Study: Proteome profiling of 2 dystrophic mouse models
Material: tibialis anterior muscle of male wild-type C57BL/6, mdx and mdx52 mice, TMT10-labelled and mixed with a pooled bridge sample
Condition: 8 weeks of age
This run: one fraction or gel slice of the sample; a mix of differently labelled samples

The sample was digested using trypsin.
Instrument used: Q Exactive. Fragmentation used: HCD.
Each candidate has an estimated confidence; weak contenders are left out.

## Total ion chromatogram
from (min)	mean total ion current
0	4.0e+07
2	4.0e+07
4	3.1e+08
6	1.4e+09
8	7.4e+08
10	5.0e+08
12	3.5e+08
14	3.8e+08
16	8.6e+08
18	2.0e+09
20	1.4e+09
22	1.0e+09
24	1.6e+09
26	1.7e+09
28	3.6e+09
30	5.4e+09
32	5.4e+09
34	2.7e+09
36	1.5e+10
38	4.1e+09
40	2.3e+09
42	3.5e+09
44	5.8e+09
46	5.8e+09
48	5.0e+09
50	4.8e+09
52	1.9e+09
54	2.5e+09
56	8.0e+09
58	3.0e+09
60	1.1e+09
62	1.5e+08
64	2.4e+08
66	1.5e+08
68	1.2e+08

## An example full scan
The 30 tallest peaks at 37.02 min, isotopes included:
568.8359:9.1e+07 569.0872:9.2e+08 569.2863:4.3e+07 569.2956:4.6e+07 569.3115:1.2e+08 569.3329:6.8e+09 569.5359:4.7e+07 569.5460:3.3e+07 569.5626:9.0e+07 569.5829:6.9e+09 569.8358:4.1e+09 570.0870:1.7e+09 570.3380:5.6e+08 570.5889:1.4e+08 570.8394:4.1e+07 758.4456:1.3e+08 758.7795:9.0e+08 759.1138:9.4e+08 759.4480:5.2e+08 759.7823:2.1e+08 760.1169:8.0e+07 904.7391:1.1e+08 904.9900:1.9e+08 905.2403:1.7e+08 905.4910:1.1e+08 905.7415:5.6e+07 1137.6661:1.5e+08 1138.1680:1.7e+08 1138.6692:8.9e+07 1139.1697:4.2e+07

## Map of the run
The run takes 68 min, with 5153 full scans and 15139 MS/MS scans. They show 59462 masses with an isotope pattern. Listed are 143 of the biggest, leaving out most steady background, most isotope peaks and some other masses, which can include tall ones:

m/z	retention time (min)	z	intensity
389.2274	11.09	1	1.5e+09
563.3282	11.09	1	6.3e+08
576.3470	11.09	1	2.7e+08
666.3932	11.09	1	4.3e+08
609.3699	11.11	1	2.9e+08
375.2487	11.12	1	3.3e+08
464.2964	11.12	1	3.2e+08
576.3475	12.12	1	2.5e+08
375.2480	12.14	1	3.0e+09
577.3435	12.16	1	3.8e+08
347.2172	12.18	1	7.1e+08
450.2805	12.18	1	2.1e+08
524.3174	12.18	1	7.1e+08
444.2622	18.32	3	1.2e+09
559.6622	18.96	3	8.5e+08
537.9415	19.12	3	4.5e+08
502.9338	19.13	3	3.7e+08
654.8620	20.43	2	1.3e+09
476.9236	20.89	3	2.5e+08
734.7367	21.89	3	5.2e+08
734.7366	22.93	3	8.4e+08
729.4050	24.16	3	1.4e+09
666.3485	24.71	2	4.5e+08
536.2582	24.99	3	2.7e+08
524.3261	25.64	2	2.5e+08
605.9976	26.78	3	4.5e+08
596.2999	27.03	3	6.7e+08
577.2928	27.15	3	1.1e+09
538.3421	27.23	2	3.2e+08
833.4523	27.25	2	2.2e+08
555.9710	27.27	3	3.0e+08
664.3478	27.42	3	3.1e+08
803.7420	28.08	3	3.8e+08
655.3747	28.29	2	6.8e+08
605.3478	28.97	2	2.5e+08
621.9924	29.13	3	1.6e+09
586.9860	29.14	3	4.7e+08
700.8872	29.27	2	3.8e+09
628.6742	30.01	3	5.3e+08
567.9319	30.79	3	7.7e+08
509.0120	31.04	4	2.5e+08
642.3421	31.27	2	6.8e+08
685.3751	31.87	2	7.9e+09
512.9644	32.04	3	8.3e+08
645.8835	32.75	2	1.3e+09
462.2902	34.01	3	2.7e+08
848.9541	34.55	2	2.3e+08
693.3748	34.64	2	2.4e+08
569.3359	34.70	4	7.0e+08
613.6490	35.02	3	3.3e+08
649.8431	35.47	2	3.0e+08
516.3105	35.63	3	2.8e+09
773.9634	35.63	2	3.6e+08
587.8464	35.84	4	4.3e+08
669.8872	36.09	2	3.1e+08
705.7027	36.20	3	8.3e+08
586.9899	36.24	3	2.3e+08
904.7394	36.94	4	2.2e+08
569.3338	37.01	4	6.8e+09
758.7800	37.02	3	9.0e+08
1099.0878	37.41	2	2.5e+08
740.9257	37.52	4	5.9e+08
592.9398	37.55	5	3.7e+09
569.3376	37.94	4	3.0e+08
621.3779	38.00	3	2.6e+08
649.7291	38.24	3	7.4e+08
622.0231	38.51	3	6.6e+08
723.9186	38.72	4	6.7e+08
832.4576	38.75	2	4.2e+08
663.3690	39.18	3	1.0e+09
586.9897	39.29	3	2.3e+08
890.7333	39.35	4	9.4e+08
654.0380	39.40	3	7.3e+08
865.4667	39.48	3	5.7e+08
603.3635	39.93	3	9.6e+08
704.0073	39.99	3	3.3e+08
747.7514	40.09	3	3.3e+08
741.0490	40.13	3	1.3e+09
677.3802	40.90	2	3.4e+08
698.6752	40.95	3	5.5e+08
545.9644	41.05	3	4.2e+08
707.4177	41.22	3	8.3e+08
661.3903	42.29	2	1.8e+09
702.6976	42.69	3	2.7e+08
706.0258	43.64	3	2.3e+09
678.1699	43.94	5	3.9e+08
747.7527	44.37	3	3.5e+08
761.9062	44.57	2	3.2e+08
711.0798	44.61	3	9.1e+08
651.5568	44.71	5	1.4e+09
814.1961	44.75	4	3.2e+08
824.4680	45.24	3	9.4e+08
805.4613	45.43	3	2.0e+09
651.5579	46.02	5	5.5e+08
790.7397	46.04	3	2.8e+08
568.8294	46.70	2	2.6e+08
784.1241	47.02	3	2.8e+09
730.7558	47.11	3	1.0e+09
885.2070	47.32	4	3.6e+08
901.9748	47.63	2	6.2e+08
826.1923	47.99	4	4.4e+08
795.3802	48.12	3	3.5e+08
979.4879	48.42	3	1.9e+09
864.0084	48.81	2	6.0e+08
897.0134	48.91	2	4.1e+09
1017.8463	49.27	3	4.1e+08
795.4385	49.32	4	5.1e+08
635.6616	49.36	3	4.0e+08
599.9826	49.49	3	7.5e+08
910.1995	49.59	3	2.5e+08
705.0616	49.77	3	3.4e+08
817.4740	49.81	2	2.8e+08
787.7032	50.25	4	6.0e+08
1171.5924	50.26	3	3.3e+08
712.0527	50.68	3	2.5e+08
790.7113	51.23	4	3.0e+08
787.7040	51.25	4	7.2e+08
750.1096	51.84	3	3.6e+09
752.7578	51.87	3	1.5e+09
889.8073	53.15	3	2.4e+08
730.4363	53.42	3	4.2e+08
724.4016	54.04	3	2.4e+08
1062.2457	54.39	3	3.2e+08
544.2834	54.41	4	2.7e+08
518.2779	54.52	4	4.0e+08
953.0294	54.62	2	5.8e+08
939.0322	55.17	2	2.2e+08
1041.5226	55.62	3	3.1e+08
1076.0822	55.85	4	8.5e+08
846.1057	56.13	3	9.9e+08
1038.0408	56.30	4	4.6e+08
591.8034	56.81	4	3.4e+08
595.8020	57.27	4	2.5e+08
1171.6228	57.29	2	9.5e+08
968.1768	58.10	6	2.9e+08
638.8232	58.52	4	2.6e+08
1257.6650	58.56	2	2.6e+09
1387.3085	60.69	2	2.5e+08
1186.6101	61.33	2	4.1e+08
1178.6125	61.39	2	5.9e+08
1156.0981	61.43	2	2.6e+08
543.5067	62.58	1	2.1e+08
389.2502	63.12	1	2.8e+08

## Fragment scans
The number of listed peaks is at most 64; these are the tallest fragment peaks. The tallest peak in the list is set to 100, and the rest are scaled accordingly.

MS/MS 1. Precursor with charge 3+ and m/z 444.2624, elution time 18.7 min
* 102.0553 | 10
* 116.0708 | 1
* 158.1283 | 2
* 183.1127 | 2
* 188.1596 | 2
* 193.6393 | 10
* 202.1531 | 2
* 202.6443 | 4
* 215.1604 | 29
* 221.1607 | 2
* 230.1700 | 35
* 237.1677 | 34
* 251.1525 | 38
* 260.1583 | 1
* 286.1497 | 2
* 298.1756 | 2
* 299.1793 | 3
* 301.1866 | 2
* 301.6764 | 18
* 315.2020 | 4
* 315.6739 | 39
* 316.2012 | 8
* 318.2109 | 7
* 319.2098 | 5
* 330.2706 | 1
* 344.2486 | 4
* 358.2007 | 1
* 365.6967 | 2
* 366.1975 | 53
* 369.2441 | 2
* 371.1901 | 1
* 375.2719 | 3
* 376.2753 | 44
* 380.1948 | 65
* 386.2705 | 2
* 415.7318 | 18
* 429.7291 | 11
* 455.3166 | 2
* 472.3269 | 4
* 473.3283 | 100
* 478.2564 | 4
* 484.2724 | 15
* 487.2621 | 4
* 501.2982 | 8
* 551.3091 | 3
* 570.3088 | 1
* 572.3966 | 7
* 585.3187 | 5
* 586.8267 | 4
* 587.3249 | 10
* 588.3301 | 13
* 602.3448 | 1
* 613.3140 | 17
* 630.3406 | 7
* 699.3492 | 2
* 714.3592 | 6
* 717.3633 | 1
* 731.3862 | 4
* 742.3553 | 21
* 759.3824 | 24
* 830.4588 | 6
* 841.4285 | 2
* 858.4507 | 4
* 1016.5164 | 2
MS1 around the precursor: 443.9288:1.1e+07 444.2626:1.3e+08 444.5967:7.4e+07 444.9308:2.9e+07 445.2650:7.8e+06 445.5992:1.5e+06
Matches:
- (+229.16)-RDEEVPK(+229.16) 0.99
Source protein: Titin (Ttn, A2ASS6)
Identified fragments:
* 102.0553 | 10 = immonium E
* 116.0708 | 1 = unknown
* 158.1283 | 2 = unknown
* 183.1127 | 2 = unknown
* 188.1596 | 2 = unknown
* 193.6393 | 10 = b1++
* 202.1531 | 2 = unknown
* 202.6443 | 4 = unknown
* 215.1604 | 29 = unknown
* 221.1607 | 2 = unknown
* 230.1700 | 35 = whole tag
* 237.1677 | 34 = y2++
* 251.1525 | 38 = b2++
* 260.1583 | 1 = unknown
* 286.1497 | 2 = unknown
* 298.1756 | 2 = unknown
* 299.1793 | 3 = unknown
* 301.1866 | 2 = unknown
* 301.6764 | 18 = unknown
* 315.2020 | 4 = unknown
* 315.6739 | 39 = b3++
* 316.2012 | 8 = unknown
* 318.2109 | 7 = unknown
* 319.2098 | 5 = unknown
* 330.2706 | 1 = unknown
* 344.2486 | 4 = unknown
* 358.2007 | 1 = unknown
* 365.6967 | 2 = unknown
* 366.1975 | 53 = unknown
* 369.2441 | 2 = unknown
* 371.1901 | 1 = b4-H2O++
* 375.2719 | 3 = unknown
* 376.2753 | 44 = y1
* 380.1948 | 65 = b4++
* 386.2705 | 2 = b1
* 415.7318 | 18 = unknown
* 429.7291 | 11 = b5++
* 455.3166 | 2 = y2-H2O
* 472.3269 | 4 = unknown
* 473.3283 | 100 = y2
* 478.2564 | 4 = b6++
* 484.2724 | 15 = b2-NH3
* 487.2621 | 4 = unknown
* 501.2982 | 8 = b2
* 551.3091 | 3 = unknown
* 570.3088 | 1 = unknown
* 572.3966 | 7 = y3
* 585.3187 | 5 = unknown
* 586.8267 | 4 = unknown
* 587.3249 | 10 = unknown
* 588.3301 | 13 = unknown
* 602.3448 | 1 = a3
* 613.3140 | 17 = b3-NH3
* 630.3406 | 7 = b3
* 699.3492 | 2 = unknown
* 714.3592 | 6 = unknown
* 717.3633 | 1 = unknown
* 731.3862 | 4 = a4
* 742.3553 | 21 = b4-NH3
* 759.3824 | 24 = b4
* 830.4588 | 6 = a5
* 841.4285 | 2 = b5-NH3
* 858.4507 | 4 = b5
* 1016.5164 | 2 = unknown

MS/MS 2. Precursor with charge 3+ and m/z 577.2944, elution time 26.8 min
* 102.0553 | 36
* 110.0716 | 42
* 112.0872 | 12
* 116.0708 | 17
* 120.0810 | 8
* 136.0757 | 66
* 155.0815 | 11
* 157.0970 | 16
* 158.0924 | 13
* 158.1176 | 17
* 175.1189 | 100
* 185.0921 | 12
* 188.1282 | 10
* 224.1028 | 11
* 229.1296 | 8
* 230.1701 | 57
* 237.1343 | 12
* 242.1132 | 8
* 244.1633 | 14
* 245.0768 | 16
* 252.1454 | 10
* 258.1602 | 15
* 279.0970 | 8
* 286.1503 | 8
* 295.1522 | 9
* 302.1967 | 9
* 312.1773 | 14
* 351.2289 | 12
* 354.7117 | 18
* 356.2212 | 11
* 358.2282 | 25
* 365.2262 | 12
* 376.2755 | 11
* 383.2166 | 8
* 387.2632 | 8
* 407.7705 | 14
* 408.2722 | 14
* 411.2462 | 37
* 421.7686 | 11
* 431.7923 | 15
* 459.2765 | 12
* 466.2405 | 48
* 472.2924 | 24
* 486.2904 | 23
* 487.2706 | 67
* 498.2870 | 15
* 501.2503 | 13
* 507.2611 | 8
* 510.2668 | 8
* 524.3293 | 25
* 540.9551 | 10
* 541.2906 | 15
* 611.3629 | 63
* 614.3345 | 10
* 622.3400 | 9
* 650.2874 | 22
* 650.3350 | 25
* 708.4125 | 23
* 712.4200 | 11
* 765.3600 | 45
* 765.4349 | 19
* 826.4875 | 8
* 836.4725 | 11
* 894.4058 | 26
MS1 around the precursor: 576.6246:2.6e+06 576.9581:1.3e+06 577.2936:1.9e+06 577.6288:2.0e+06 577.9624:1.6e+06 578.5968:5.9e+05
Matches:
- (+229.16)-QEYDEAGPSIVHR 0.99
Source protein: Actin, alpha skeletal muscle (Acta1, P68134) (or a close relative)
Identified fragments:
* 102.0553 | 36 = immonium E
* 110.0716 | 42 = immonium H
* 112.0872 | 12 = immonium R-NH3
* 116.0708 | 17 = unknown
* 120.0810 | 8 = unknown
* 136.0757 | 66 = immonium Y
* 155.0815 | 11 = internal GP
* 157.0970 | 16 = internal PS-CO
* 158.0924 | 13 = y1-NH3
* 158.1176 | 17 = unknown
* 175.1189 | 100 = y1
* 185.0921 | 12 = internal PS
* 188.1282 | 10 = unknown
* 224.1028 | 11 = internal GPS-H2O
* 229.1296 | 8 = unknown
* 230.1701 | 57 = whole tag
* 237.1343 | 12 = internal VH
* 242.1132 | 8 = internal GPS
* 244.1633 | 14 = unknown
* 245.0768 | 16 = internal DE
* 252.1454 | 10 = unknown
* 258.1602 | 15 = unknown
* 279.0970 | 8 = internal YD
* 286.1503 | 8 = unknown
* 295.1522 | 9 = y2-NH3
* 302.1967 | 9 = unknown
* 312.1773 | 14 = y2
* 351.2289 | 12 = unknown
* 354.7117 | 18 = y6++
* 356.2212 | 11 = unknown
* 358.2282 | 25 = b1
* 365.2262 | 12 = unknown
* 376.2755 | 11 = unknown
* 383.2166 | 8 = unknown
* 387.2632 | 8 = unknown
* 407.7705 | 14 = unknown
* 408.2722 | 14 = unknown
* 411.2462 | 37 = y3
* 421.7686 | 11 = unknown
* 431.7923 | 15 = unknown
* 459.2765 | 12 = a2
* 466.2405 | 48 = unknown
* 472.2924 | 24 = unknown
* 486.2904 | 23 = unknown
* 487.2706 | 67 = b2
* 498.2870 | 15 = unknown
* 501.2503 | 13 = unknown
* 507.2611 | 8 = unknown
* 510.2668 | 8 = unknown
* 524.3293 | 25 = y4
* 540.9551 | 10 = unknown
* 541.2906 | 15 = unknown
* 611.3629 | 63 = y5
* 614.3345 | 10 = unknown
* 622.3400 | 9 = a3
* 650.2874 | 22 = unknown
* 650.3350 | 25 = b3
* 708.4125 | 23 = y6
* 712.4200 | 11 = unknown
* 765.3600 | 45 = b4
* 765.4349 | 19 = y7
* 826.4875 | 8 = unknown
* 836.4725 | 11 = y8
* 894.4058 | 26 = b5

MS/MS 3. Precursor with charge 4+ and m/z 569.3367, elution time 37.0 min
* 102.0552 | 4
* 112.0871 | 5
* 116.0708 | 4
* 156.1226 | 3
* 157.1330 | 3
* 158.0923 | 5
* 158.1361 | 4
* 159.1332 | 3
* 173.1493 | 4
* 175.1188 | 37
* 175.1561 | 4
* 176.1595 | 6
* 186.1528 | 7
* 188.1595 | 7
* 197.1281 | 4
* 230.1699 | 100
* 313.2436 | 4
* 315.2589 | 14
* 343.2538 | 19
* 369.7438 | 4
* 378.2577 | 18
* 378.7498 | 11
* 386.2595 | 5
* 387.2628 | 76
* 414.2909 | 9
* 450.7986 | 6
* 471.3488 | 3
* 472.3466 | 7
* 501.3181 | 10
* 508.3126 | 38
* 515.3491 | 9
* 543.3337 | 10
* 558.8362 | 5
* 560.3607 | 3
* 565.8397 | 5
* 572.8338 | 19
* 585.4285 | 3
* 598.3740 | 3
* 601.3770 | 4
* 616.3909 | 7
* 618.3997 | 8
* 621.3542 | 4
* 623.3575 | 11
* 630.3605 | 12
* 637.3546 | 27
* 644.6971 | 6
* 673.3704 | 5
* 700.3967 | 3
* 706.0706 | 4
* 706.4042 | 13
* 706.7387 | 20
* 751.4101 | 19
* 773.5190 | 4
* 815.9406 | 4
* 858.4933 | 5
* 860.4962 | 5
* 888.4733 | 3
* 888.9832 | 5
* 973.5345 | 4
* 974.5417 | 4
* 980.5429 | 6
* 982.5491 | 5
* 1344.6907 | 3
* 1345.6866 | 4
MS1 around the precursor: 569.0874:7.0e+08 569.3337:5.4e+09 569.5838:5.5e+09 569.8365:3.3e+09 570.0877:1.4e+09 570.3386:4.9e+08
Matches:
- (+229.16)-IAEK(+229.16)DEEIDQLK(+229.16)R 0.99
Source protein: Myosin-4 (Myh4, Q5SX39) (or a close relative)
Identified fragments:
* 102.0552 | 4 = immonium E
* 112.0871 | 5 = immonium R-NH3
* 116.0708 | 4 = unknown
* 156.1226 | 3 = unknown
* 157.1330 | 3 = unknown
* 158.0923 | 5 = y1-NH3
* 158.1361 | 4 = unknown
* 159.1332 | 3 = unknown
* 173.1493 | 4 = unknown
* 175.1188 | 37 = y1
* 175.1561 | 4 = unknown
* 176.1595 | 6 = unknown
* 186.1528 | 7 = unknown
* 188.1595 | 7 = unknown
* 197.1281 | 4 = unknown
* 230.1699 | 100 = whole tag
* 313.2436 | 4 = unknown
* 315.2589 | 14 = a1
* 343.2538 | 19 = b1
* 369.7438 | 4 = unknown
* 378.2577 | 18 = unknown
* 378.7498 | 11 = y4-NH3++
* 386.2595 | 5 = unknown
* 387.2628 | 76 = y4++
* 414.2909 | 9 = b2
* 450.7986 | 6 = b4++
* 471.3488 | 3 = internal LK(+229.16)
* 472.3466 | 7 = unknown
* 501.3181 | 10 = y6++
* 508.3126 | 38 = b5++
* 515.3491 | 9 = unknown
* 543.3337 | 10 = b3
* 558.8362 | 5 = unknown
* 560.3607 | 3 = unknown
* 565.8397 | 5 = y7++
* 572.8338 | 19 = b6++
* 585.4285 | 3 = unknown
* 598.3740 | 3 = unknown
* 601.3770 | 4 = unknown
* 616.3909 | 7 = unknown
* 618.3997 | 8 = unknown
* 621.3542 | 4 = y8-H2O++
* 623.3575 | 11 = unknown
* 630.3605 | 12 = y8++
* 637.3546 | 27 = b7++
* 644.6971 | 6 = y12+++
* 673.3704 | 5 = internal AEK(+229.16)D
* 700.3967 | 3 = unknown
* 706.0706 | 4 = unknown
* 706.4042 | 13 = unknown
* 706.7387 | 20 = unknown
* 751.4101 | 19 = b9++
* 773.5190 | 4 = y4
* 815.9406 | 4 = unknown
* 858.4933 | 5 = unknown
* 860.4962 | 5 = unknown
* 888.4733 | 3 = unknown
* 888.9832 | 5 = unknown
* 973.5345 | 4 = unknown
* 974.5417 | 4 = unknown
* 980.5429 | 6 = unknown
* 982.5491 | 5 = unknown
* 1344.6907 | 3 = unknown
* 1345.6866 | 4 = unknown

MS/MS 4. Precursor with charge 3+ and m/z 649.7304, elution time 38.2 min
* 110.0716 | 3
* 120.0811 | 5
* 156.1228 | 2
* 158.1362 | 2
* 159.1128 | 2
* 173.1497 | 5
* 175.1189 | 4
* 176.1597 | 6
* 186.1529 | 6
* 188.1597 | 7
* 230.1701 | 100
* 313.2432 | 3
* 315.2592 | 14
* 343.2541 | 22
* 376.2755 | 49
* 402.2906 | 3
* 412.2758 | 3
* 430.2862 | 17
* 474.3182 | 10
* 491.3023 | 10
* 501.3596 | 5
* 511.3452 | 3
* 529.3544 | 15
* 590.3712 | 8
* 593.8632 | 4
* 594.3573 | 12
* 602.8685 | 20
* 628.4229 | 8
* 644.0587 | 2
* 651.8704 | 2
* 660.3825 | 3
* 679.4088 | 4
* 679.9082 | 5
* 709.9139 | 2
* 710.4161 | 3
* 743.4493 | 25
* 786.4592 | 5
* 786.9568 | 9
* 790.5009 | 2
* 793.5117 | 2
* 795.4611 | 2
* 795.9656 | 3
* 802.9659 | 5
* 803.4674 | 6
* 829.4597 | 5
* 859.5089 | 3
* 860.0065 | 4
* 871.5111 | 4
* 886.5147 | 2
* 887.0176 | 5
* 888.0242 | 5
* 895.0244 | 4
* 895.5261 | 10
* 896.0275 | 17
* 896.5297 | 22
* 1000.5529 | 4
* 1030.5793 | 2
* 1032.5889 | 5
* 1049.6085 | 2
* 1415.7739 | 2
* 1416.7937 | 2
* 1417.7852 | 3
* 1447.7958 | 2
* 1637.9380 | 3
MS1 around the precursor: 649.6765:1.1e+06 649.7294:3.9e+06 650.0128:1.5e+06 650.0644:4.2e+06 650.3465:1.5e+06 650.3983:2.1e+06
Matches:
- (+229.16)-LSVVDQEK(+229.16)VDK(+229.16) 0.99
Source protein: Beta-enolase (Eno3, P21550)
Identified fragments:
* 110.0716 | 3 = unknown
* 120.0811 | 5 = unknown
* 156.1228 | 2 = unknown
* 158.1362 | 2 = unknown
* 159.1128 | 2 = unknown
* 173.1497 | 5 = unknown
* 175.1189 | 4 = unknown
* 176.1597 | 6 = unknown
* 186.1529 | 6 = unknown
* 188.1597 | 7 = unknown
* 230.1701 | 100 = whole tag
* 313.2432 | 3 = unknown
* 315.2592 | 14 = a1
* 343.2541 | 22 = b1
* 376.2755 | 49 = y1
* 402.2906 | 3 = a2
* 412.2758 | 3 = b2-H2O
* 430.2862 | 17 = b2
* 474.3182 | 10 = y4++
* 491.3023 | 10 = y2
* 501.3596 | 5 = a3
* 511.3452 | 3 = b3-H2O
* 529.3544 | 15 = b3
* 590.3712 | 8 = y3
* 593.8632 | 4 = y6-H2O++
* 594.3573 | 12 = y6-NH3++
* 602.8685 | 20 = y6++
* 628.4229 | 8 = b4
* 644.0587 | 2 = parent-NH3+++
* 651.8704 | 2 = y7-NH3++
* 660.3825 | 3 = y7++
* 679.4088 | 4 = b8++
* 679.9082 | 5 = b8++ iso1
* 709.9139 | 2 = y8++
* 710.4161 | 3 = y8++ iso1
* 743.4493 | 25 = b5
* 786.4592 | 5 = b10++
* 786.9568 | 9 = b10++ iso1
* 790.5009 | 2 = unknown
* 793.5117 | 2 = unknown
* 795.4611 | 2 = unknown
* 795.9656 | 3 = unknown
* 802.9659 | 5 = y10++
* 803.4674 | 6 = y10++ iso1
* 829.4597 | 5 = unknown
* 859.5089 | 3 = unknown
* 860.0065 | 4 = unknown
* 871.5111 | 4 = b6
* 886.5147 | 2 = unknown
* 887.0176 | 5 = unknown
* 888.0242 | 5 = unknown
* 895.0244 | 4 = unknown
* 895.5261 | 10 = unknown
* 896.0275 | 17 = unknown
* 896.5297 | 22 = unknown
* 1000.5529 | 4 = b7
* 1030.5793 | 2 = unknown
* 1032.5889 | 5 = unknown
* 1049.6085 | 2 = unknown
* 1415.7739 | 2 = unknown
* 1416.7937 | 2 = unknown
* 1417.7852 | 3 = unknown
* 1447.7958 | 2 = unknown
* 1637.9380 | 3 = unknown

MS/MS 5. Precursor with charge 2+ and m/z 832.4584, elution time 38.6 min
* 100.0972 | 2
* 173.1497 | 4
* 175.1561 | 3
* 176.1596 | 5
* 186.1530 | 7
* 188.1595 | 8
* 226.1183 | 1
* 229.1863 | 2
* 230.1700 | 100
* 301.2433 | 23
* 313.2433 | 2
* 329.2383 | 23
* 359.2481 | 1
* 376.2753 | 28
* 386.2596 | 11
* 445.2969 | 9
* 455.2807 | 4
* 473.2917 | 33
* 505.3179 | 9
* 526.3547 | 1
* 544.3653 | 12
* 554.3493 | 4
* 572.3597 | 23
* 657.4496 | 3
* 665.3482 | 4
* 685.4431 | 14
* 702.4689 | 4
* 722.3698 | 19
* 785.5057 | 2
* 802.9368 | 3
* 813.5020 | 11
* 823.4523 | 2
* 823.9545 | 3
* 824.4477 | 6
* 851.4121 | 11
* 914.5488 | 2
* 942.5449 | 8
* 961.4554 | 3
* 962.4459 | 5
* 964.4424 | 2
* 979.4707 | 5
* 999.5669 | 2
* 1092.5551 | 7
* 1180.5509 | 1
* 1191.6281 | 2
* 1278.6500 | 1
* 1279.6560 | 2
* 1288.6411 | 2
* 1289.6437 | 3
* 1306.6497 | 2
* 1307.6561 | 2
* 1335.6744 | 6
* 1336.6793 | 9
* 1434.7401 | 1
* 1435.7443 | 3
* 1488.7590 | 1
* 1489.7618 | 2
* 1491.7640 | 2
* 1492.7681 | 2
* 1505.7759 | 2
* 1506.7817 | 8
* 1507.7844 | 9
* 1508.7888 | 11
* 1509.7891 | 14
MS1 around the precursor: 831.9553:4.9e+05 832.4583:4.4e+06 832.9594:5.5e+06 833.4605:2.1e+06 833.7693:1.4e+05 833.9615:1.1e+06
Matches:
- (+229.16)-VGSVLQEGC(+57.02)EK(+229.16) 0.99
Source protein: Succinate dehydrogenase [ubiquinone] flavoprotein subunit, mitochondrial (Sdha, Q8K2B3)
Identified fragments:
* 100.0972 | 2 = unknown
* 173.1497 | 4 = unknown
* 175.1561 | 3 = unknown
* 176.1596 | 5 = unknown
* 186.1530 | 7 = unknown
* 188.1595 | 8 = unknown
* 226.1183 | 1 = unknown
* 229.1863 | 2 = unknown
* 230.1700 | 100 = whole tag
* 301.2433 | 23 = a1
* 313.2433 | 2 = unknown
* 329.2383 | 23 = b1
* 359.2481 | 1 = y1-NH3
* 376.2753 | 28 = y1
* 386.2596 | 11 = b2
* 445.2969 | 9 = a3
* 455.2807 | 4 = b3-H2O
* 473.2917 | 33 = b3
* 505.3179 | 9 = y2
* 526.3547 | 1 = unknown
* 544.3653 | 12 = a4
* 554.3493 | 4 = b4-H2O
* 572.3597 | 23 = b4
* 657.4496 | 3 = a5
* 665.3482 | 4 = y3
* 685.4431 | 14 = b5
* 702.4689 | 4 = unknown
* 722.3698 | 19 = y4
* 785.5057 | 2 = a6
* 802.9368 | 3 = unknown
* 813.5020 | 11 = b6
* 823.4523 | 2 = parent-H2O++
* 823.9545 | 3 = parent-H2O++ iso1
* 824.4477 | 6 = unknown
* 851.4121 | 11 = y5
* 914.5488 | 2 = a7
* 942.5449 | 8 = b7
* 961.4554 | 3 = y6-H2O
* 962.4459 | 5 = y6-NH3
* 964.4424 | 2 = unknown
* 979.4707 | 5 = y6
* 999.5669 | 2 = b8
* 1092.5551 | 7 = y7
* 1180.5509 | 1 = unknown
* 1191.6281 | 2 = y8
* 1278.6500 | 1 = y9
* 1279.6560 | 2 = y9 iso1
* 1288.6411 | 2 = b10
* 1289.6437 | 3 = b10 iso1
* 1306.6497 | 2 = unknown
* 1307.6561 | 2 = unknown
* 1335.6744 | 6 = y10
* 1336.6793 | 9 = y10 iso1
* 1434.7401 | 1 = unknown
* 1435.7443 | 3 = unknown
* 1488.7590 | 1 = unknown
* 1489.7618 | 2 = unknown
* 1491.7640 | 2 = unknown
* 1492.7681 | 2 = unknown
* 1505.7759 | 2 = unknown
* 1506.7817 | 8 = unknown
* 1507.7844 | 9 = unknown
* 1508.7888 | 11 = unknown
* 1509.7891 | 14 = unknown

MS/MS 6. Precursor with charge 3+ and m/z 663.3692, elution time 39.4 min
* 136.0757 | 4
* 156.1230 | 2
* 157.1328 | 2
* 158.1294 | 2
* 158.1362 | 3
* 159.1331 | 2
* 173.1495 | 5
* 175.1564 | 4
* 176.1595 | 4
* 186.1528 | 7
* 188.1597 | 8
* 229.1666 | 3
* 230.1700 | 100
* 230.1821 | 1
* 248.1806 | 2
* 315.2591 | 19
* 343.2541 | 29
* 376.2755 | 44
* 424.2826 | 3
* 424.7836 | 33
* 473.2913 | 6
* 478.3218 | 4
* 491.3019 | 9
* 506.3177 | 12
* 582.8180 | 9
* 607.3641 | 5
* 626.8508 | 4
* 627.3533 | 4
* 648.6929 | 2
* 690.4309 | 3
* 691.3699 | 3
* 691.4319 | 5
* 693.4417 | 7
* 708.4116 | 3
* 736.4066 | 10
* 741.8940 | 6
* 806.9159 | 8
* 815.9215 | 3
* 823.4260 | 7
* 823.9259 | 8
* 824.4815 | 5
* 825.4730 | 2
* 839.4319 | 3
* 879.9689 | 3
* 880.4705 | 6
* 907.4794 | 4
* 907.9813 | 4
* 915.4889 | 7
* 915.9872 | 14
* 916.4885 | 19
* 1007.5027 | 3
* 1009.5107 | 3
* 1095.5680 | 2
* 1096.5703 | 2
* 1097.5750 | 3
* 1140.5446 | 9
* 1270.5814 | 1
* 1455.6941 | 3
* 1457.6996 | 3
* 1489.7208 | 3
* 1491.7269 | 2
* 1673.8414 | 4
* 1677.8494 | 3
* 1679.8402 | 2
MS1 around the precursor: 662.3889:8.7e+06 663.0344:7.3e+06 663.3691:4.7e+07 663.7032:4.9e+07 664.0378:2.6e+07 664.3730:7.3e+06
Matches:
- (+229.16)-LYTEAW(+31.99)DK(+229.16)DK(+229.16) 0.65
- another sequence or form 0.35
Source protein: Nebulin (Neb, A0A571BF58), if the peptide is right
Identified fragments:
* 136.0757 | 4 = immonium Y
* 156.1230 | 2 = unknown
* 157.1328 | 2 = unknown
* 158.1294 | 2 = unknown
* 158.1362 | 3 = unknown
* 159.1331 | 2 = unknown
* 173.1495 | 5 = unknown
* 175.1564 | 4 = unknown
* 176.1595 | 4 = unknown
* 186.1528 | 7 = unknown
* 188.1597 | 8 = unknown
* 229.1666 | 3 = unknown
* 230.1700 | 100 = whole tag
* 230.1821 | 1 = unknown
* 248.1806 | 2 = unknown
* 315.2591 | 19 = a1
* 343.2541 | 29 = b1
* 376.2755 | 44 = y1
* 424.2826 | 3 = unknown
* 424.7836 | 33 = y3++
* 473.2913 | 6 = y2-H2O
* 478.3218 | 4 = a2
* 491.3019 | 9 = y2
* 506.3177 | 12 = b2
* 582.8180 | 9 = y5-NH3++
* 607.3641 | 5 = b3
* 626.8508 | 4 = y6++
* 627.3533 | 4 = y6++ iso1
* 648.6929 | 2 = unknown
* 690.4309 | 3 = unknown
* 691.3699 | 3 = y7++
* 691.4319 | 5 = unknown
* 693.4417 | 7 = unknown
* 708.4116 | 3 = a4
* 736.4066 | 10 = b4
* 741.8940 | 6 = y8++
* 806.9159 | 8 = b9++
* 815.9215 | 3 = unknown
* 823.4260 | 7 = y9++
* 823.9259 | 8 = y9++ iso1
* 824.4815 | 5 = unknown
* 825.4730 | 2 = unknown
* 839.4319 | 3 = unknown
* 879.9689 | 3 = unknown
* 880.4705 | 6 = unknown
* 907.4794 | 4 = unknown
* 907.9813 | 4 = unknown
* 915.4889 | 7 = unknown
* 915.9872 | 14 = unknown
* 916.4885 | 19 = unknown
* 1007.5027 | 3 = b6-H2O
* 1009.5107 | 3 = unknown
* 1095.5680 | 2 = unknown
* 1096.5703 | 2 = unknown
* 1097.5750 | 3 = unknown
* 1140.5446 | 9 = b7
* 1270.5814 | 1 = unknown
* 1455.6941 | 3 = unknown
* 1457.6996 | 3 = unknown
* 1489.7208 | 3 = unknown
* 1491.7269 | 2 = unknown
* 1673.8414 | 4 = unknown
* 1677.8494 | 3 = unknown
* 1679.8402 | 2 = unknown

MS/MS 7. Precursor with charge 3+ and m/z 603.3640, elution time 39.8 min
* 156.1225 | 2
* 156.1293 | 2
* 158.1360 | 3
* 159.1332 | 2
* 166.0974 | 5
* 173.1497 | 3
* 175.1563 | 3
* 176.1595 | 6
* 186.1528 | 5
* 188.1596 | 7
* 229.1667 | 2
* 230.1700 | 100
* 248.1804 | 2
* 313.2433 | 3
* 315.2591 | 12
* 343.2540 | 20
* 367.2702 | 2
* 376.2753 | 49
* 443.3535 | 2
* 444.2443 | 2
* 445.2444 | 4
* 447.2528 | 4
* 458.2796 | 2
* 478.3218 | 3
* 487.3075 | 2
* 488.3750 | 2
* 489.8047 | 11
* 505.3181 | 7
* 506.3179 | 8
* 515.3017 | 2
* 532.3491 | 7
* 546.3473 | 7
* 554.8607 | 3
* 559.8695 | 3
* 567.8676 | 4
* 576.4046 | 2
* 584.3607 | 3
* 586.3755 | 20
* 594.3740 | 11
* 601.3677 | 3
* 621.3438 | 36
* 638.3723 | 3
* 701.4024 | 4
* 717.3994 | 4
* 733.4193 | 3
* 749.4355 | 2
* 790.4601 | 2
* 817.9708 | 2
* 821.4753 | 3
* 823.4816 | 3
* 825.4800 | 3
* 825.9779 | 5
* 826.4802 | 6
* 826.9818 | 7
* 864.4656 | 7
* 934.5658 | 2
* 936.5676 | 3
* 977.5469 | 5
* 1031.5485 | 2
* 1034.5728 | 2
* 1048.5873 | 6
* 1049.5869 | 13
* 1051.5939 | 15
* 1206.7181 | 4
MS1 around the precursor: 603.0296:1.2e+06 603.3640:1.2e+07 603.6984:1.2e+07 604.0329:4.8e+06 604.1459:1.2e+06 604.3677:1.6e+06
Matches:
- (+229.16)-LYDK(+229.16)IDPEK(+229.16) 0.99
Source protein: Acyl carrier protein, mitochondrial (Ndufab1, Q9CR21)
Identified fragments:
* 156.1225 | 2 = unknown
* 156.1293 | 2 = unknown
* 158.1360 | 3 = unknown
* 159.1332 | 2 = unknown
* 166.0974 | 5 = unknown
* 173.1497 | 3 = unknown
* 175.1563 | 3 = unknown
* 176.1595 | 6 = unknown
* 186.1528 | 5 = unknown
* 188.1596 | 7 = unknown
* 229.1667 | 2 = unknown
* 230.1700 | 100 = whole tag
* 248.1804 | 2 = unknown
* 313.2433 | 3 = unknown
* 315.2591 | 12 = a1
* 343.2540 | 20 = b1
* 367.2702 | 2 = unknown
* 376.2753 | 49 = y1
* 443.3535 | 2 = unknown
* 444.2443 | 2 = unknown
* 445.2444 | 4 = unknown
* 447.2528 | 4 = unknown
* 458.2796 | 2 = unknown
* 478.3218 | 3 = a2
* 487.3075 | 2 = y2-H2O
* 488.3750 | 2 = unknown
* 489.8047 | 11 = b4++
* 505.3181 | 7 = y2
* 506.3179 | 8 = b2
* 515.3017 | 2 = unknown
* 532.3491 | 7 = unknown
* 546.3473 | 7 = b5++
* 554.8607 | 3 = unknown
* 559.8695 | 3 = unknown
* 567.8676 | 4 = unknown
* 576.4046 | 2 = unknown
* 584.3607 | 3 = y3-H2O
* 586.3755 | 20 = internal DK(+229.16)I
* 594.3740 | 11 = y6++
* 601.3677 | 3 = unknown
* 621.3438 | 36 = b3
* 638.3723 | 3 = unknown
* 701.4024 | 4 = internal DK(+229.16)ID
* 717.3994 | 4 = y4
* 733.4193 | 3 = y8++
* 749.4355 | 2 = internal YDK(+229.16)I
* 790.4601 | 2 = unknown
* 817.9708 | 2 = unknown
* 821.4753 | 3 = unknown
* 823.4816 | 3 = unknown
* 825.4800 | 3 = unknown
* 825.9779 | 5 = unknown
* 826.4802 | 6 = unknown
* 826.9818 | 7 = unknown
* 864.4656 | 7 = unknown
* 934.5658 | 2 = unknown
* 936.5676 | 3 = unknown
* 977.5469 | 5 = unknown
* 1031.5485 | 2 = unknown
* 1034.5728 | 2 = unknown
* 1048.5873 | 6 = unknown
* 1049.5869 | 13 = unknown
* 1051.5939 | 15 = unknown
* 1206.7181 | 4 = b6

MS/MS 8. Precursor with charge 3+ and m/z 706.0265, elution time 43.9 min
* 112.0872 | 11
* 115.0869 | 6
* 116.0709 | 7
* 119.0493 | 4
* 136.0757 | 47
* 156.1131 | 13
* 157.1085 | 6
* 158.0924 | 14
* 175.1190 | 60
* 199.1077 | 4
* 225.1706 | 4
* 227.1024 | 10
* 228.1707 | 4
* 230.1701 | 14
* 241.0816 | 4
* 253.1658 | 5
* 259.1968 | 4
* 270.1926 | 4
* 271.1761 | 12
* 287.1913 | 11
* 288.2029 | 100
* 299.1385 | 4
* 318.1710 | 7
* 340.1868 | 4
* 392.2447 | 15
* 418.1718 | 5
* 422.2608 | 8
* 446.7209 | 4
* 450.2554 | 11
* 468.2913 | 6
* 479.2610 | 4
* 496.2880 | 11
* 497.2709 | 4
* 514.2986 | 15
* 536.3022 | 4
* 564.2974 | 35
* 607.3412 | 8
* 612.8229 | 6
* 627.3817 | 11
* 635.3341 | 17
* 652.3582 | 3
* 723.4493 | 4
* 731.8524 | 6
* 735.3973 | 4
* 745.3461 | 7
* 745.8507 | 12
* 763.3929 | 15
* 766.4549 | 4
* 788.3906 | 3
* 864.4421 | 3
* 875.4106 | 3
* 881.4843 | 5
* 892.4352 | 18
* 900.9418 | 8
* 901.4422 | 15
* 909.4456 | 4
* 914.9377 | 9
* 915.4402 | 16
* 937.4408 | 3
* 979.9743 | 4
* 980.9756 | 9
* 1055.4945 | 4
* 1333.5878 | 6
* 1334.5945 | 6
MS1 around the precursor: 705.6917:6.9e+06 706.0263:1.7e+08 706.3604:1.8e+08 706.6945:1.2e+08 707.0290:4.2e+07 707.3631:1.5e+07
Matches:
- (+229.16)-GYNAQEYYDRIPELR 0.99
Source protein: Glycogen phosphorylase, muscle form (Pygm, Q9WUB3)
Identified fragments:
* 112.0872 | 11 = immonium R-NH3
* 115.0869 | 6 = unknown
* 116.0709 | 7 = unknown
* 119.0493 | 4 = unknown
* 136.0757 | 47 = immonium Y
* 156.1131 | 13 = unknown
* 157.1085 | 6 = y1-H2O
* 158.0924 | 14 = y1-NH3
* 175.1190 | 60 = y1
* 199.1077 | 4 = internal PE-CO
* 225.1706 | 4 = unknown
* 227.1024 | 10 = internal PE
* 228.1707 | 4 = unknown
* 230.1701 | 14 = whole tag
* 241.0816 | 4 = unknown
* 253.1658 | 5 = unknown
* 259.1968 | 4 = a1
* 270.1926 | 4 = y2-H2O
* 271.1761 | 12 = y2-NH3
* 287.1913 | 11 = b1
* 288.2029 | 100 = y2
* 299.1385 | 4 = unknown
* 318.1710 | 7 = unknown
* 340.1868 | 4 = internal IPE
* 392.2447 | 15 = y6++
* 418.1718 | 5 = unknown
* 422.2608 | 8 = a2
* 446.7209 | 4 = unknown
* 450.2554 | 11 = b2
* 468.2913 | 6 = unknown
* 479.2610 | 4 = unknown
* 496.2880 | 11 = y4-H2O
* 497.2709 | 4 = y4-NH3
* 514.2986 | 15 = y4
* 536.3022 | 4 = a3
* 564.2974 | 35 = b3
* 607.3412 | 8 = a4
* 612.8229 | 6 = y9++
* 627.3817 | 11 = y5
* 635.3341 | 17 = b4
* 652.3582 | 3 = unknown
* 723.4493 | 4 = unknown
* 731.8524 | 6 = unknown
* 735.3973 | 4 = a5
* 745.3461 | 7 = b10++
* 745.8507 | 12 = b10++ iso1
* 763.3929 | 15 = b5
* 766.4549 | 4 = y6-NH3
* 788.3906 | 3 = unknown
* 864.4421 | 3 = a6
* 875.4106 | 3 = b6-NH3
* 881.4843 | 5 = y7-NH3
* 892.4352 | 18 = b6
* 900.9418 | 8 = unknown
* 901.4422 | 15 = unknown
* 909.4456 | 4 = unknown
* 914.9377 | 9 = b13++
* 915.4402 | 16 = y14++
* 937.4408 | 3 = unknown
* 979.9743 | 4 = unknown
* 980.9756 | 9 = unknown
* 1055.4945 | 4 = b7
* 1333.5878 | 6 = b9
* 1334.5945 | 6 = b9 iso1

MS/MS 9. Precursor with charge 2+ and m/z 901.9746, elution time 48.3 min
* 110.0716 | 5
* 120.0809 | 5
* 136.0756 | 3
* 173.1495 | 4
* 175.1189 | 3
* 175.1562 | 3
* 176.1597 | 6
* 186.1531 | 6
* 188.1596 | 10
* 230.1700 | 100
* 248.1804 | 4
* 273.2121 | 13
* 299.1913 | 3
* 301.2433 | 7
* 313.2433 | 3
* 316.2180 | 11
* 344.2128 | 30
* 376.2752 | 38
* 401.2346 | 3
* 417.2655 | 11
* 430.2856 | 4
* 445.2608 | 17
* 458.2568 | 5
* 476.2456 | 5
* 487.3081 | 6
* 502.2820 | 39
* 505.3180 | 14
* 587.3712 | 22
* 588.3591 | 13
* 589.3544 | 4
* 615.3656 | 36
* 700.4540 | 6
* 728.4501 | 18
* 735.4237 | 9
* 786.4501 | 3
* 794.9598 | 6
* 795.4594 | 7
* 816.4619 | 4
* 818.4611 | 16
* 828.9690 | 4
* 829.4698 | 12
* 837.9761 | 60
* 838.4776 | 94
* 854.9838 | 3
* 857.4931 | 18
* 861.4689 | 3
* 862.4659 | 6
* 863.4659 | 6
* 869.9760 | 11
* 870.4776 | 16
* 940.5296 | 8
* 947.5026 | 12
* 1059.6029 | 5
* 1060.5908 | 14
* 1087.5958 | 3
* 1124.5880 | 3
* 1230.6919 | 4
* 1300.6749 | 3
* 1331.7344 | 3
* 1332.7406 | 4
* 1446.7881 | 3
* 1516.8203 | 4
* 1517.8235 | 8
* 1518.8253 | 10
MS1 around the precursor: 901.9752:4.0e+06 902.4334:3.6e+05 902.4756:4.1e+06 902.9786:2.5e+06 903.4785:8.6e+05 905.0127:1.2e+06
Matches:
- (+229.16)-NTGIIEM(+15.99)FM(+15.99)EK(+229.16) 0.99
Source protein: Myomesin-1 (Myom1, Q62234)
Identified fragments:
* 110.0716 | 5 = unknown
* 120.0809 | 5 = immonium F
* 136.0756 | 3 = unknown
* 173.1495 | 4 = unknown
* 175.1189 | 3 = unknown
* 175.1562 | 3 = unknown
* 176.1597 | 6 = unknown
* 186.1531 | 6 = unknown
* 188.1596 | 10 = unknown
* 230.1700 | 100 = whole tag
* 248.1804 | 4 = unknown
* 273.2121 | 13 = unknown
* 299.1913 | 3 = unknown
* 301.2433 | 7 = unknown
* 313.2433 | 3 = unknown
* 316.2180 | 11 = a1
* 344.2128 | 30 = b1
* 376.2752 | 38 = y1
* 401.2346 | 3 = unknown
* 417.2655 | 11 = a2
* 430.2856 | 4 = unknown
* 445.2608 | 17 = b2
* 458.2568 | 5 = unknown
* 476.2456 | 5 = unknown
* 487.3081 | 6 = y2-H2O
* 502.2820 | 39 = b3
* 505.3180 | 14 = y2
* 587.3712 | 22 = a4
* 588.3591 | 13 = y3-CH4SO
* 589.3544 | 4 = unknown
* 615.3656 | 36 = b4
* 700.4540 | 6 = a5
* 728.4501 | 18 = b5
* 735.4237 | 9 = y4-CH4SO
* 786.4501 | 3 = unknown
* 794.9598 | 6 = unknown
* 795.4594 | 7 = unknown
* 816.4619 | 4 = unknown
* 818.4611 | 16 = unknown
* 828.9690 | 4 = unknown
* 829.4698 | 12 = unknown
* 837.9761 | 60 = unknown
* 838.4776 | 94 = unknown
* 854.9838 | 3 = unknown
* 857.4931 | 18 = b6
* 861.4689 | 3 = unknown
* 862.4659 | 6 = unknown
* 863.4659 | 6 = unknown
* 869.9760 | 11 = parent-CH4SO++
* 870.4776 | 16 = parent-CH4SO++ iso1
* 940.5296 | 8 = b7-CH4SO
* 947.5026 | 12 = unknown
* 1059.6029 | 5 = unknown
* 1060.5908 | 14 = unknown
* 1087.5958 | 3 = b8-CH4SO
* 1124.5880 | 3 = y7-CH4SO
* 1230.6919 | 4 = unknown
* 1300.6749 | 3 = unknown
* 1331.7344 | 3 = unknown
* 1332.7406 | 4 = unknown
* 1446.7881 | 3 = unknown
* 1516.8203 | 4 = unknown
* 1517.8235 | 8 = unknown
* 1518.8253 | 10 = unknown

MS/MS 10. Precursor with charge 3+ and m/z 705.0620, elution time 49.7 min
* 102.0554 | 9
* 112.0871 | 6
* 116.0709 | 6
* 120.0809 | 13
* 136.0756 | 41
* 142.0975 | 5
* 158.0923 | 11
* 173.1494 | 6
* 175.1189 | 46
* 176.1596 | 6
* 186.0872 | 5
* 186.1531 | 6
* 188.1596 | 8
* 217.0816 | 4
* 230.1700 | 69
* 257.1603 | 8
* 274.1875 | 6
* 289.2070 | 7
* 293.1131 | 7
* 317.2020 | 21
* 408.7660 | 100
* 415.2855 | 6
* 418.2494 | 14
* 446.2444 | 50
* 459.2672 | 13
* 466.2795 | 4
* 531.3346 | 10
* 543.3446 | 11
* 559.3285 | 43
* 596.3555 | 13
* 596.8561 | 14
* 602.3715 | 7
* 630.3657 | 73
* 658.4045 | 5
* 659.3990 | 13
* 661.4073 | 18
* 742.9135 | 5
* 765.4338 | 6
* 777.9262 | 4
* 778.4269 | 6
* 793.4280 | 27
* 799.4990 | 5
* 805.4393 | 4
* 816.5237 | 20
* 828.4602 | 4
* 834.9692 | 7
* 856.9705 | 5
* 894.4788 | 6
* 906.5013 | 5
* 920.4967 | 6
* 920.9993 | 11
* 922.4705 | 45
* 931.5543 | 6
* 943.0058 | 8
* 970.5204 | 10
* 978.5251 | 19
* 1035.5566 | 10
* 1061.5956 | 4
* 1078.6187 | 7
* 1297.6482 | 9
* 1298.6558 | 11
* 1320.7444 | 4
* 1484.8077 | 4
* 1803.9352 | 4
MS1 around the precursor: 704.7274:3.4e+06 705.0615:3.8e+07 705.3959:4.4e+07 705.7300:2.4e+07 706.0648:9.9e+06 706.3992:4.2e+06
Matches:
- (+229.16)-SELAYEIFDK(+229.16)GQVR 0.99
Source protein: Myomesin 2 (Myom2, Q14BI5)
Identified fragments:
* 102.0554 | 9 = immonium E
* 112.0871 | 6 = immonium R-NH3
* 116.0709 | 6 = unknown
* 120.0809 | 13 = immonium F
* 136.0756 | 41 = immonium Y
* 142.0975 | 5 = unknown
* 158.0923 | 11 = y1-NH3
* 173.1494 | 6 = unknown
* 175.1189 | 46 = y1
* 176.1596 | 6 = unknown
* 186.0872 | 5 = internal GQ
* 186.1531 | 6 = unknown
* 188.1596 | 8 = unknown
* 217.0816 | 4 = unknown
* 230.1700 | 69 = whole tag
* 257.1603 | 8 = y2-NH3
* 274.1875 | 6 = y2
* 289.2070 | 7 = a1
* 293.1131 | 7 = internal YE
* 317.2020 | 21 = b1
* 408.7660 | 100 = y5++
* 415.2855 | 6 = internal K(+229.16)G
* 418.2494 | 14 = a2
* 446.2444 | 50 = b2
* 459.2672 | 13 = y4
* 466.2795 | 4 = y6++
* 531.3346 | 10 = a3
* 543.3446 | 11 = internal K(+229.16)GQ
* 559.3285 | 43 = b3
* 596.3555 | 13 = y8++
* 596.8561 | 14 = y8++ iso1
* 602.3715 | 7 = a4
* 630.3657 | 73 = b4
* 658.4045 | 5 = unknown
* 659.3990 | 13 = unknown
* 661.4073 | 18 = unknown
* 742.9135 | 5 = unknown
* 765.4338 | 6 = a5
* 777.9262 | 4 = y11++
* 778.4269 | 6 = y11++ iso1
* 793.4280 | 27 = b5
* 799.4990 | 5 = y5-NH3
* 805.4393 | 4 = unknown
* 816.5237 | 20 = y5
* 828.4602 | 4 = unknown
* 834.9692 | 7 = unknown
* 856.9705 | 5 = unknown
* 894.4788 | 6 = a6
* 906.5013 | 5 = unknown
* 920.4967 | 6 = b12++
* 920.9993 | 11 = b12++ iso1
* 922.4705 | 45 = b6
* 931.5543 | 6 = y6
* 943.0058 | 8 = unknown
* 970.5204 | 10 = unknown
* 978.5251 | 19 = unknown
* 1035.5566 | 10 = b7
* 1061.5956 | 4 = y7-NH3
* 1078.6187 | 7 = y7
* 1297.6482 | 9 = b9
* 1298.6558 | 11 = b9 iso1
* 1320.7444 | 4 = y9
* 1484.8077 | 4 = unknown
* 1803.9352 | 4 = unknown

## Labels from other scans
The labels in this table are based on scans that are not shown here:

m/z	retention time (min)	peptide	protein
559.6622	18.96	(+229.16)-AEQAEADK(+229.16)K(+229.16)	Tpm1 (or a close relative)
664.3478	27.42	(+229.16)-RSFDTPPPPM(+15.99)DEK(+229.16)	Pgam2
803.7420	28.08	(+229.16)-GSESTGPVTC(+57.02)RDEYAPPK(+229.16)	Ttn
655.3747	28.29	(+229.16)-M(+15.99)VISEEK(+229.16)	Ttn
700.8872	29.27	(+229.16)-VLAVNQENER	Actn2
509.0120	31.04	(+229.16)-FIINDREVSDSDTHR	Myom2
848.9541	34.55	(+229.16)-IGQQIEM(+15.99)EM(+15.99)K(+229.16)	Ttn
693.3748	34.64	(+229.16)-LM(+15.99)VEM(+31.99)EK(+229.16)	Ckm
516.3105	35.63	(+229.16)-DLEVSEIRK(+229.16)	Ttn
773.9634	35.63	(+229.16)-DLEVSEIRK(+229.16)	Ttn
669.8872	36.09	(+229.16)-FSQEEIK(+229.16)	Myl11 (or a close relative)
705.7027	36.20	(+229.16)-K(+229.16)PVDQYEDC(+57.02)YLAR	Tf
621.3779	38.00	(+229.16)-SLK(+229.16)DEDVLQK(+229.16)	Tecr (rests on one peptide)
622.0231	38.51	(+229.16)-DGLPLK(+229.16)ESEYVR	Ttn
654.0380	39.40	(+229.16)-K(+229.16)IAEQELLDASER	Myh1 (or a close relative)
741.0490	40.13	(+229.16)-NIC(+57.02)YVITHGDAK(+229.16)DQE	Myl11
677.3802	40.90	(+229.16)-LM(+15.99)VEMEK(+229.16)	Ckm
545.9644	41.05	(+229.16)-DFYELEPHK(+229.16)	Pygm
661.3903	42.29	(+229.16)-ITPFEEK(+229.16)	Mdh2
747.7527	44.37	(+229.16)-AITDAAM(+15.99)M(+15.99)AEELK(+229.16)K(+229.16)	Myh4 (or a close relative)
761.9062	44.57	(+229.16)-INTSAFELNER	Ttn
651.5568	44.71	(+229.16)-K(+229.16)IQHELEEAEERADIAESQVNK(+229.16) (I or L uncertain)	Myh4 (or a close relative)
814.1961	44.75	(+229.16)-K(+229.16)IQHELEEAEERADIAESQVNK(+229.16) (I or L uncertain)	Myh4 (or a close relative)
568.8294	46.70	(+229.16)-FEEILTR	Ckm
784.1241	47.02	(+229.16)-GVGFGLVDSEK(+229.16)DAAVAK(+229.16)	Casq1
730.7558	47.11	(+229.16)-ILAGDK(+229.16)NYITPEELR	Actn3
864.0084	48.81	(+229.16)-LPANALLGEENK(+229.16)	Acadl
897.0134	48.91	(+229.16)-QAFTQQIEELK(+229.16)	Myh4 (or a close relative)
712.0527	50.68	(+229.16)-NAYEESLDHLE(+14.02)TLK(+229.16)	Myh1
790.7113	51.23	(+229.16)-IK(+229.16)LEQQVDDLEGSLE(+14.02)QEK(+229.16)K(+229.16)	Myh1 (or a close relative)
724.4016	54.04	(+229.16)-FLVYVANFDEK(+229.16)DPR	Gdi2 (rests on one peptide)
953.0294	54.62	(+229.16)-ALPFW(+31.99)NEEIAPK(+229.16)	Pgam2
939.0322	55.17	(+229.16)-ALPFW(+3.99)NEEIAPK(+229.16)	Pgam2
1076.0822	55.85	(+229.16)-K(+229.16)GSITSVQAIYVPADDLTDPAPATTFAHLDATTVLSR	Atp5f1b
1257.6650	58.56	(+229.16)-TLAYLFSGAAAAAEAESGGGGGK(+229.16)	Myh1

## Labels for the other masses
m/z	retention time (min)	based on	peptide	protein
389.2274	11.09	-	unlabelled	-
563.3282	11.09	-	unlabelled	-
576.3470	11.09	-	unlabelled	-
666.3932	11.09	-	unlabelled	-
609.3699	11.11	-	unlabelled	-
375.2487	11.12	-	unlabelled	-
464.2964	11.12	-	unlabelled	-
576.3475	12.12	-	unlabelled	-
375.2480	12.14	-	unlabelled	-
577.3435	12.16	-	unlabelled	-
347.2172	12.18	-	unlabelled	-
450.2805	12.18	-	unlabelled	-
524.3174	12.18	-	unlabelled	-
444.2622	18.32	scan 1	(+229.16)-RDEEVPK(+229.16)	Ttn
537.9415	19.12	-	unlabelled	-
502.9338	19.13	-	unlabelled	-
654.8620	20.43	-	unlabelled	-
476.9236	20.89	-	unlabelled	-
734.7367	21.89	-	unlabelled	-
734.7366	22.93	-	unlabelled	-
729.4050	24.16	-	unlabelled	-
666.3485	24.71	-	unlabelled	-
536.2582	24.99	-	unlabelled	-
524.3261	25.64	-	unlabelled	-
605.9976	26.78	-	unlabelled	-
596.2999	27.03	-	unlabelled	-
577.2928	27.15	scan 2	(+229.16)-QEYDEAGPSIVHR	Acta1 (or a close relative)
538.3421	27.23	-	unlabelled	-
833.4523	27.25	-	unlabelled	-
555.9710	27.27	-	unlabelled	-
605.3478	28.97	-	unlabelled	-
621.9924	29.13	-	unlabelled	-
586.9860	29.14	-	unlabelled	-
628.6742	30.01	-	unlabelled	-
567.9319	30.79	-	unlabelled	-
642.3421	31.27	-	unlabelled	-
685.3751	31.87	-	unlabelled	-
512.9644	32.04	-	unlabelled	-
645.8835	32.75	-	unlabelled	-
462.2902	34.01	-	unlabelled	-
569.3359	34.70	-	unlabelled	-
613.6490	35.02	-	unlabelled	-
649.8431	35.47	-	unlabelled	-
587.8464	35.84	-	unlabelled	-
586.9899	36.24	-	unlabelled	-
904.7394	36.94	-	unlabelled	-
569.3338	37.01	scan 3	(+229.16)-IAEK(+229.16)DEEIDQLK(+229.16)R	Myh4 (or a close relative)
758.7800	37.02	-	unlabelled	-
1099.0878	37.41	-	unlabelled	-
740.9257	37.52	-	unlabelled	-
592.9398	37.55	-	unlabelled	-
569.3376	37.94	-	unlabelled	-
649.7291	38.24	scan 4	(+229.16)-LSVVDQEK(+229.16)VDK(+229.16)	Eno3
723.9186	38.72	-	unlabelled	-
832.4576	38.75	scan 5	(+229.16)-VGSVLQEGC(+57.02)EK(+229.16)	Sdha
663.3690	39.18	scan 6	(+229.16)-LYTEAW(+31.99)DK(+229.16)DK(+229.16) (uncertain)	Neb, if the peptide is right
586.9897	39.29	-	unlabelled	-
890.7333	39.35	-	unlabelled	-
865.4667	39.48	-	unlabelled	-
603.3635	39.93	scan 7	(+229.16)-LYDK(+229.16)IDPEK(+229.16)	Ndufab1
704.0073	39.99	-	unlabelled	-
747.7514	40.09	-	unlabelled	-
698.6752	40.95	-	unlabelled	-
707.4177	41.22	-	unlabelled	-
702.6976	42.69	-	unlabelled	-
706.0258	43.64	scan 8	(+229.16)-GYNAQEYYDRIPELR	Pygm
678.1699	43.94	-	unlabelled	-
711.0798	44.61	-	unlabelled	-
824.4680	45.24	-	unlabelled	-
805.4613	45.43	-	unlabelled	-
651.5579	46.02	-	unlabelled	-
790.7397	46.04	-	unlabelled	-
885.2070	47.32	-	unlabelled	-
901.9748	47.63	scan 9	(+229.16)-NTGIIEM(+15.99)FM(+15.99)EK(+229.16)	Myom1
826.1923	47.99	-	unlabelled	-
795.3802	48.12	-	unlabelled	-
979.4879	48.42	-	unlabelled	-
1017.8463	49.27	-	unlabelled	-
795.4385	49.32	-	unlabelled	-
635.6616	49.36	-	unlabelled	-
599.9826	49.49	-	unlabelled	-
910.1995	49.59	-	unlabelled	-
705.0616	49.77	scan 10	(+229.16)-SELAYEIFDK(+229.16)GQVR	Myom2
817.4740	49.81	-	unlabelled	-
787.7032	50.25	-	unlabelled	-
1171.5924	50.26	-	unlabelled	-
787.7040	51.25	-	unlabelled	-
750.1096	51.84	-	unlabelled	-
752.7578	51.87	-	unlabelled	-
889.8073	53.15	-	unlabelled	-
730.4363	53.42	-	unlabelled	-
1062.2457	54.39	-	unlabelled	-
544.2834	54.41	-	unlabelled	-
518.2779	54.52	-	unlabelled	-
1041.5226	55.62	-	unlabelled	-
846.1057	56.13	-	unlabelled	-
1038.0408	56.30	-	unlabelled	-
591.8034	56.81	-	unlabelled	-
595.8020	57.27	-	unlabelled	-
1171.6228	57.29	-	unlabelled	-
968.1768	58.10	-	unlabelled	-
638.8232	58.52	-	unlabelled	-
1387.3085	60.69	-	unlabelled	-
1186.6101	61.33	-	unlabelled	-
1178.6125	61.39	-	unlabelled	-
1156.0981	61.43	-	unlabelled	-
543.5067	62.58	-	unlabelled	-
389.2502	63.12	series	likely a PEG-type polymer or detergent, in a series 44.026 Da apart in neutral mass	-

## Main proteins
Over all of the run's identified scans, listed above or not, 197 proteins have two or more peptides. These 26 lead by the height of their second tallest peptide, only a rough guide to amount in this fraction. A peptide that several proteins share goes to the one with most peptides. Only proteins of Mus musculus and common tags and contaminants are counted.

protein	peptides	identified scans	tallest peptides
Myosin-4 (Myh4, Q5SX39)	90	174	6.8e+09 6.2e+09 4.1e+09
Titin (Ttn, A2ASS6)	187	239	2.8e+09 1.2e+09 6.8e+08
Myosin-1 (Myh1, Q5SX40)	23	43	2.6e+09 7.3e+08 3.0e+08
Glycogen phosphorylase, muscle form (Pygm, Q9WUB3)	17	26	2.3e+09 4.2e+08 4.0e+07
Myosin regulatory light chain 11 (Myl11, P97457)	15	28	1.3e+09 3.1e+08 1.1e+08
Phosphoglycerate mutase 2 (Pgam2, O70250)	4	14	5.8e+08 3.1e+08 3.5e+07
Creatine kinase M-type (Ckm, P07310)	10	20	3.4e+08 2.6e+08 6.9e+07
Myomesin 2 (Myom2, Q14BI5)	15	17	3.4e+08 2.5e+08 2.2e+07
Alpha-actinin-3 (Actn3, O88990)	22	47	1.0e+09 2.0e+08 1.1e+08
Nebulin (Neb, A0A571BF58)	51	84	1.0e+09 1.6e+08 1.6e+08
Beta-enolase (Eno3, P21550)	9	13	7.4e+08 1.4e+08 1.1e+08
Tropomyosin alpha-1 chain (Tpm1, P58771)	32	50	8.5e+08 1.3e+08 7.7e+07
Actin, alpha skeletal muscle (Acta1, P68134)	16	25	1.1e+09 1.2e+08 1.0e+08
Alpha-actinin-2 (Actn2, Q9JI91)	16	25	3.8e+09 1.2e+08 6.2e+07
Myosin light chain 1/3, skeletal muscle isoform (Myl1, P05977)	10	17	2.4e+09 1.2e+08 1.9e+07
Ryanodine receptor 1 (Ryr1, E9PZQ0)	7	9	1.7e+08 8.4e+07 2.2e+07
Plectin (Plec, Q9QXS1)	18	23	1.3e+08 8.2e+07 2.4e+07
Isocitrate dehydrogenase [NAD] subunit alpha, mitochondrial (Idh3a, Q9D6R2)	4	10	9.1e+07 6.6e+07 5.4e+07
ATP synthase F(1) complex catalytic subunit beta, mitochondrial (Atp5f1b, P56480)	6	7	8.5e+08 6.2e+07 8.9e+06
Tropomyosin beta chain (Tpm2, P58774)	18	27	1.3e+08 5.8e+07 3.3e+07
Protein phosphatase 1 regulatory subunit 3A (Ppp1r3a, Q99MR9)	3	4	2.1e+08 5.4e+07 5.1e+06
Myomesin-1 (Myom1, Q62234)	9	12	6.2e+08 4.6e+07 2.9e+07
Fructose-bisphosphate aldolase A (Aldoa, P05064)	6	7	1.7e+08 4.5e+07 3.6e+07
2-oxoglutarate dehydrogenase complex component E1 (Ogdh, Q60597)	3	4	1.5e+08 4.4e+07 8.3e+06
Small ribosomal subunit protein eS1 (Rps3a, P97351)	2	3	4.7e+07 4.1e+07
Sarcoplasmic/endoplasmic reticulum calcium ATPase 1 (Atp2a1, Q8R429)	16	18	5.6e+07 3.9e+07 3.3e+07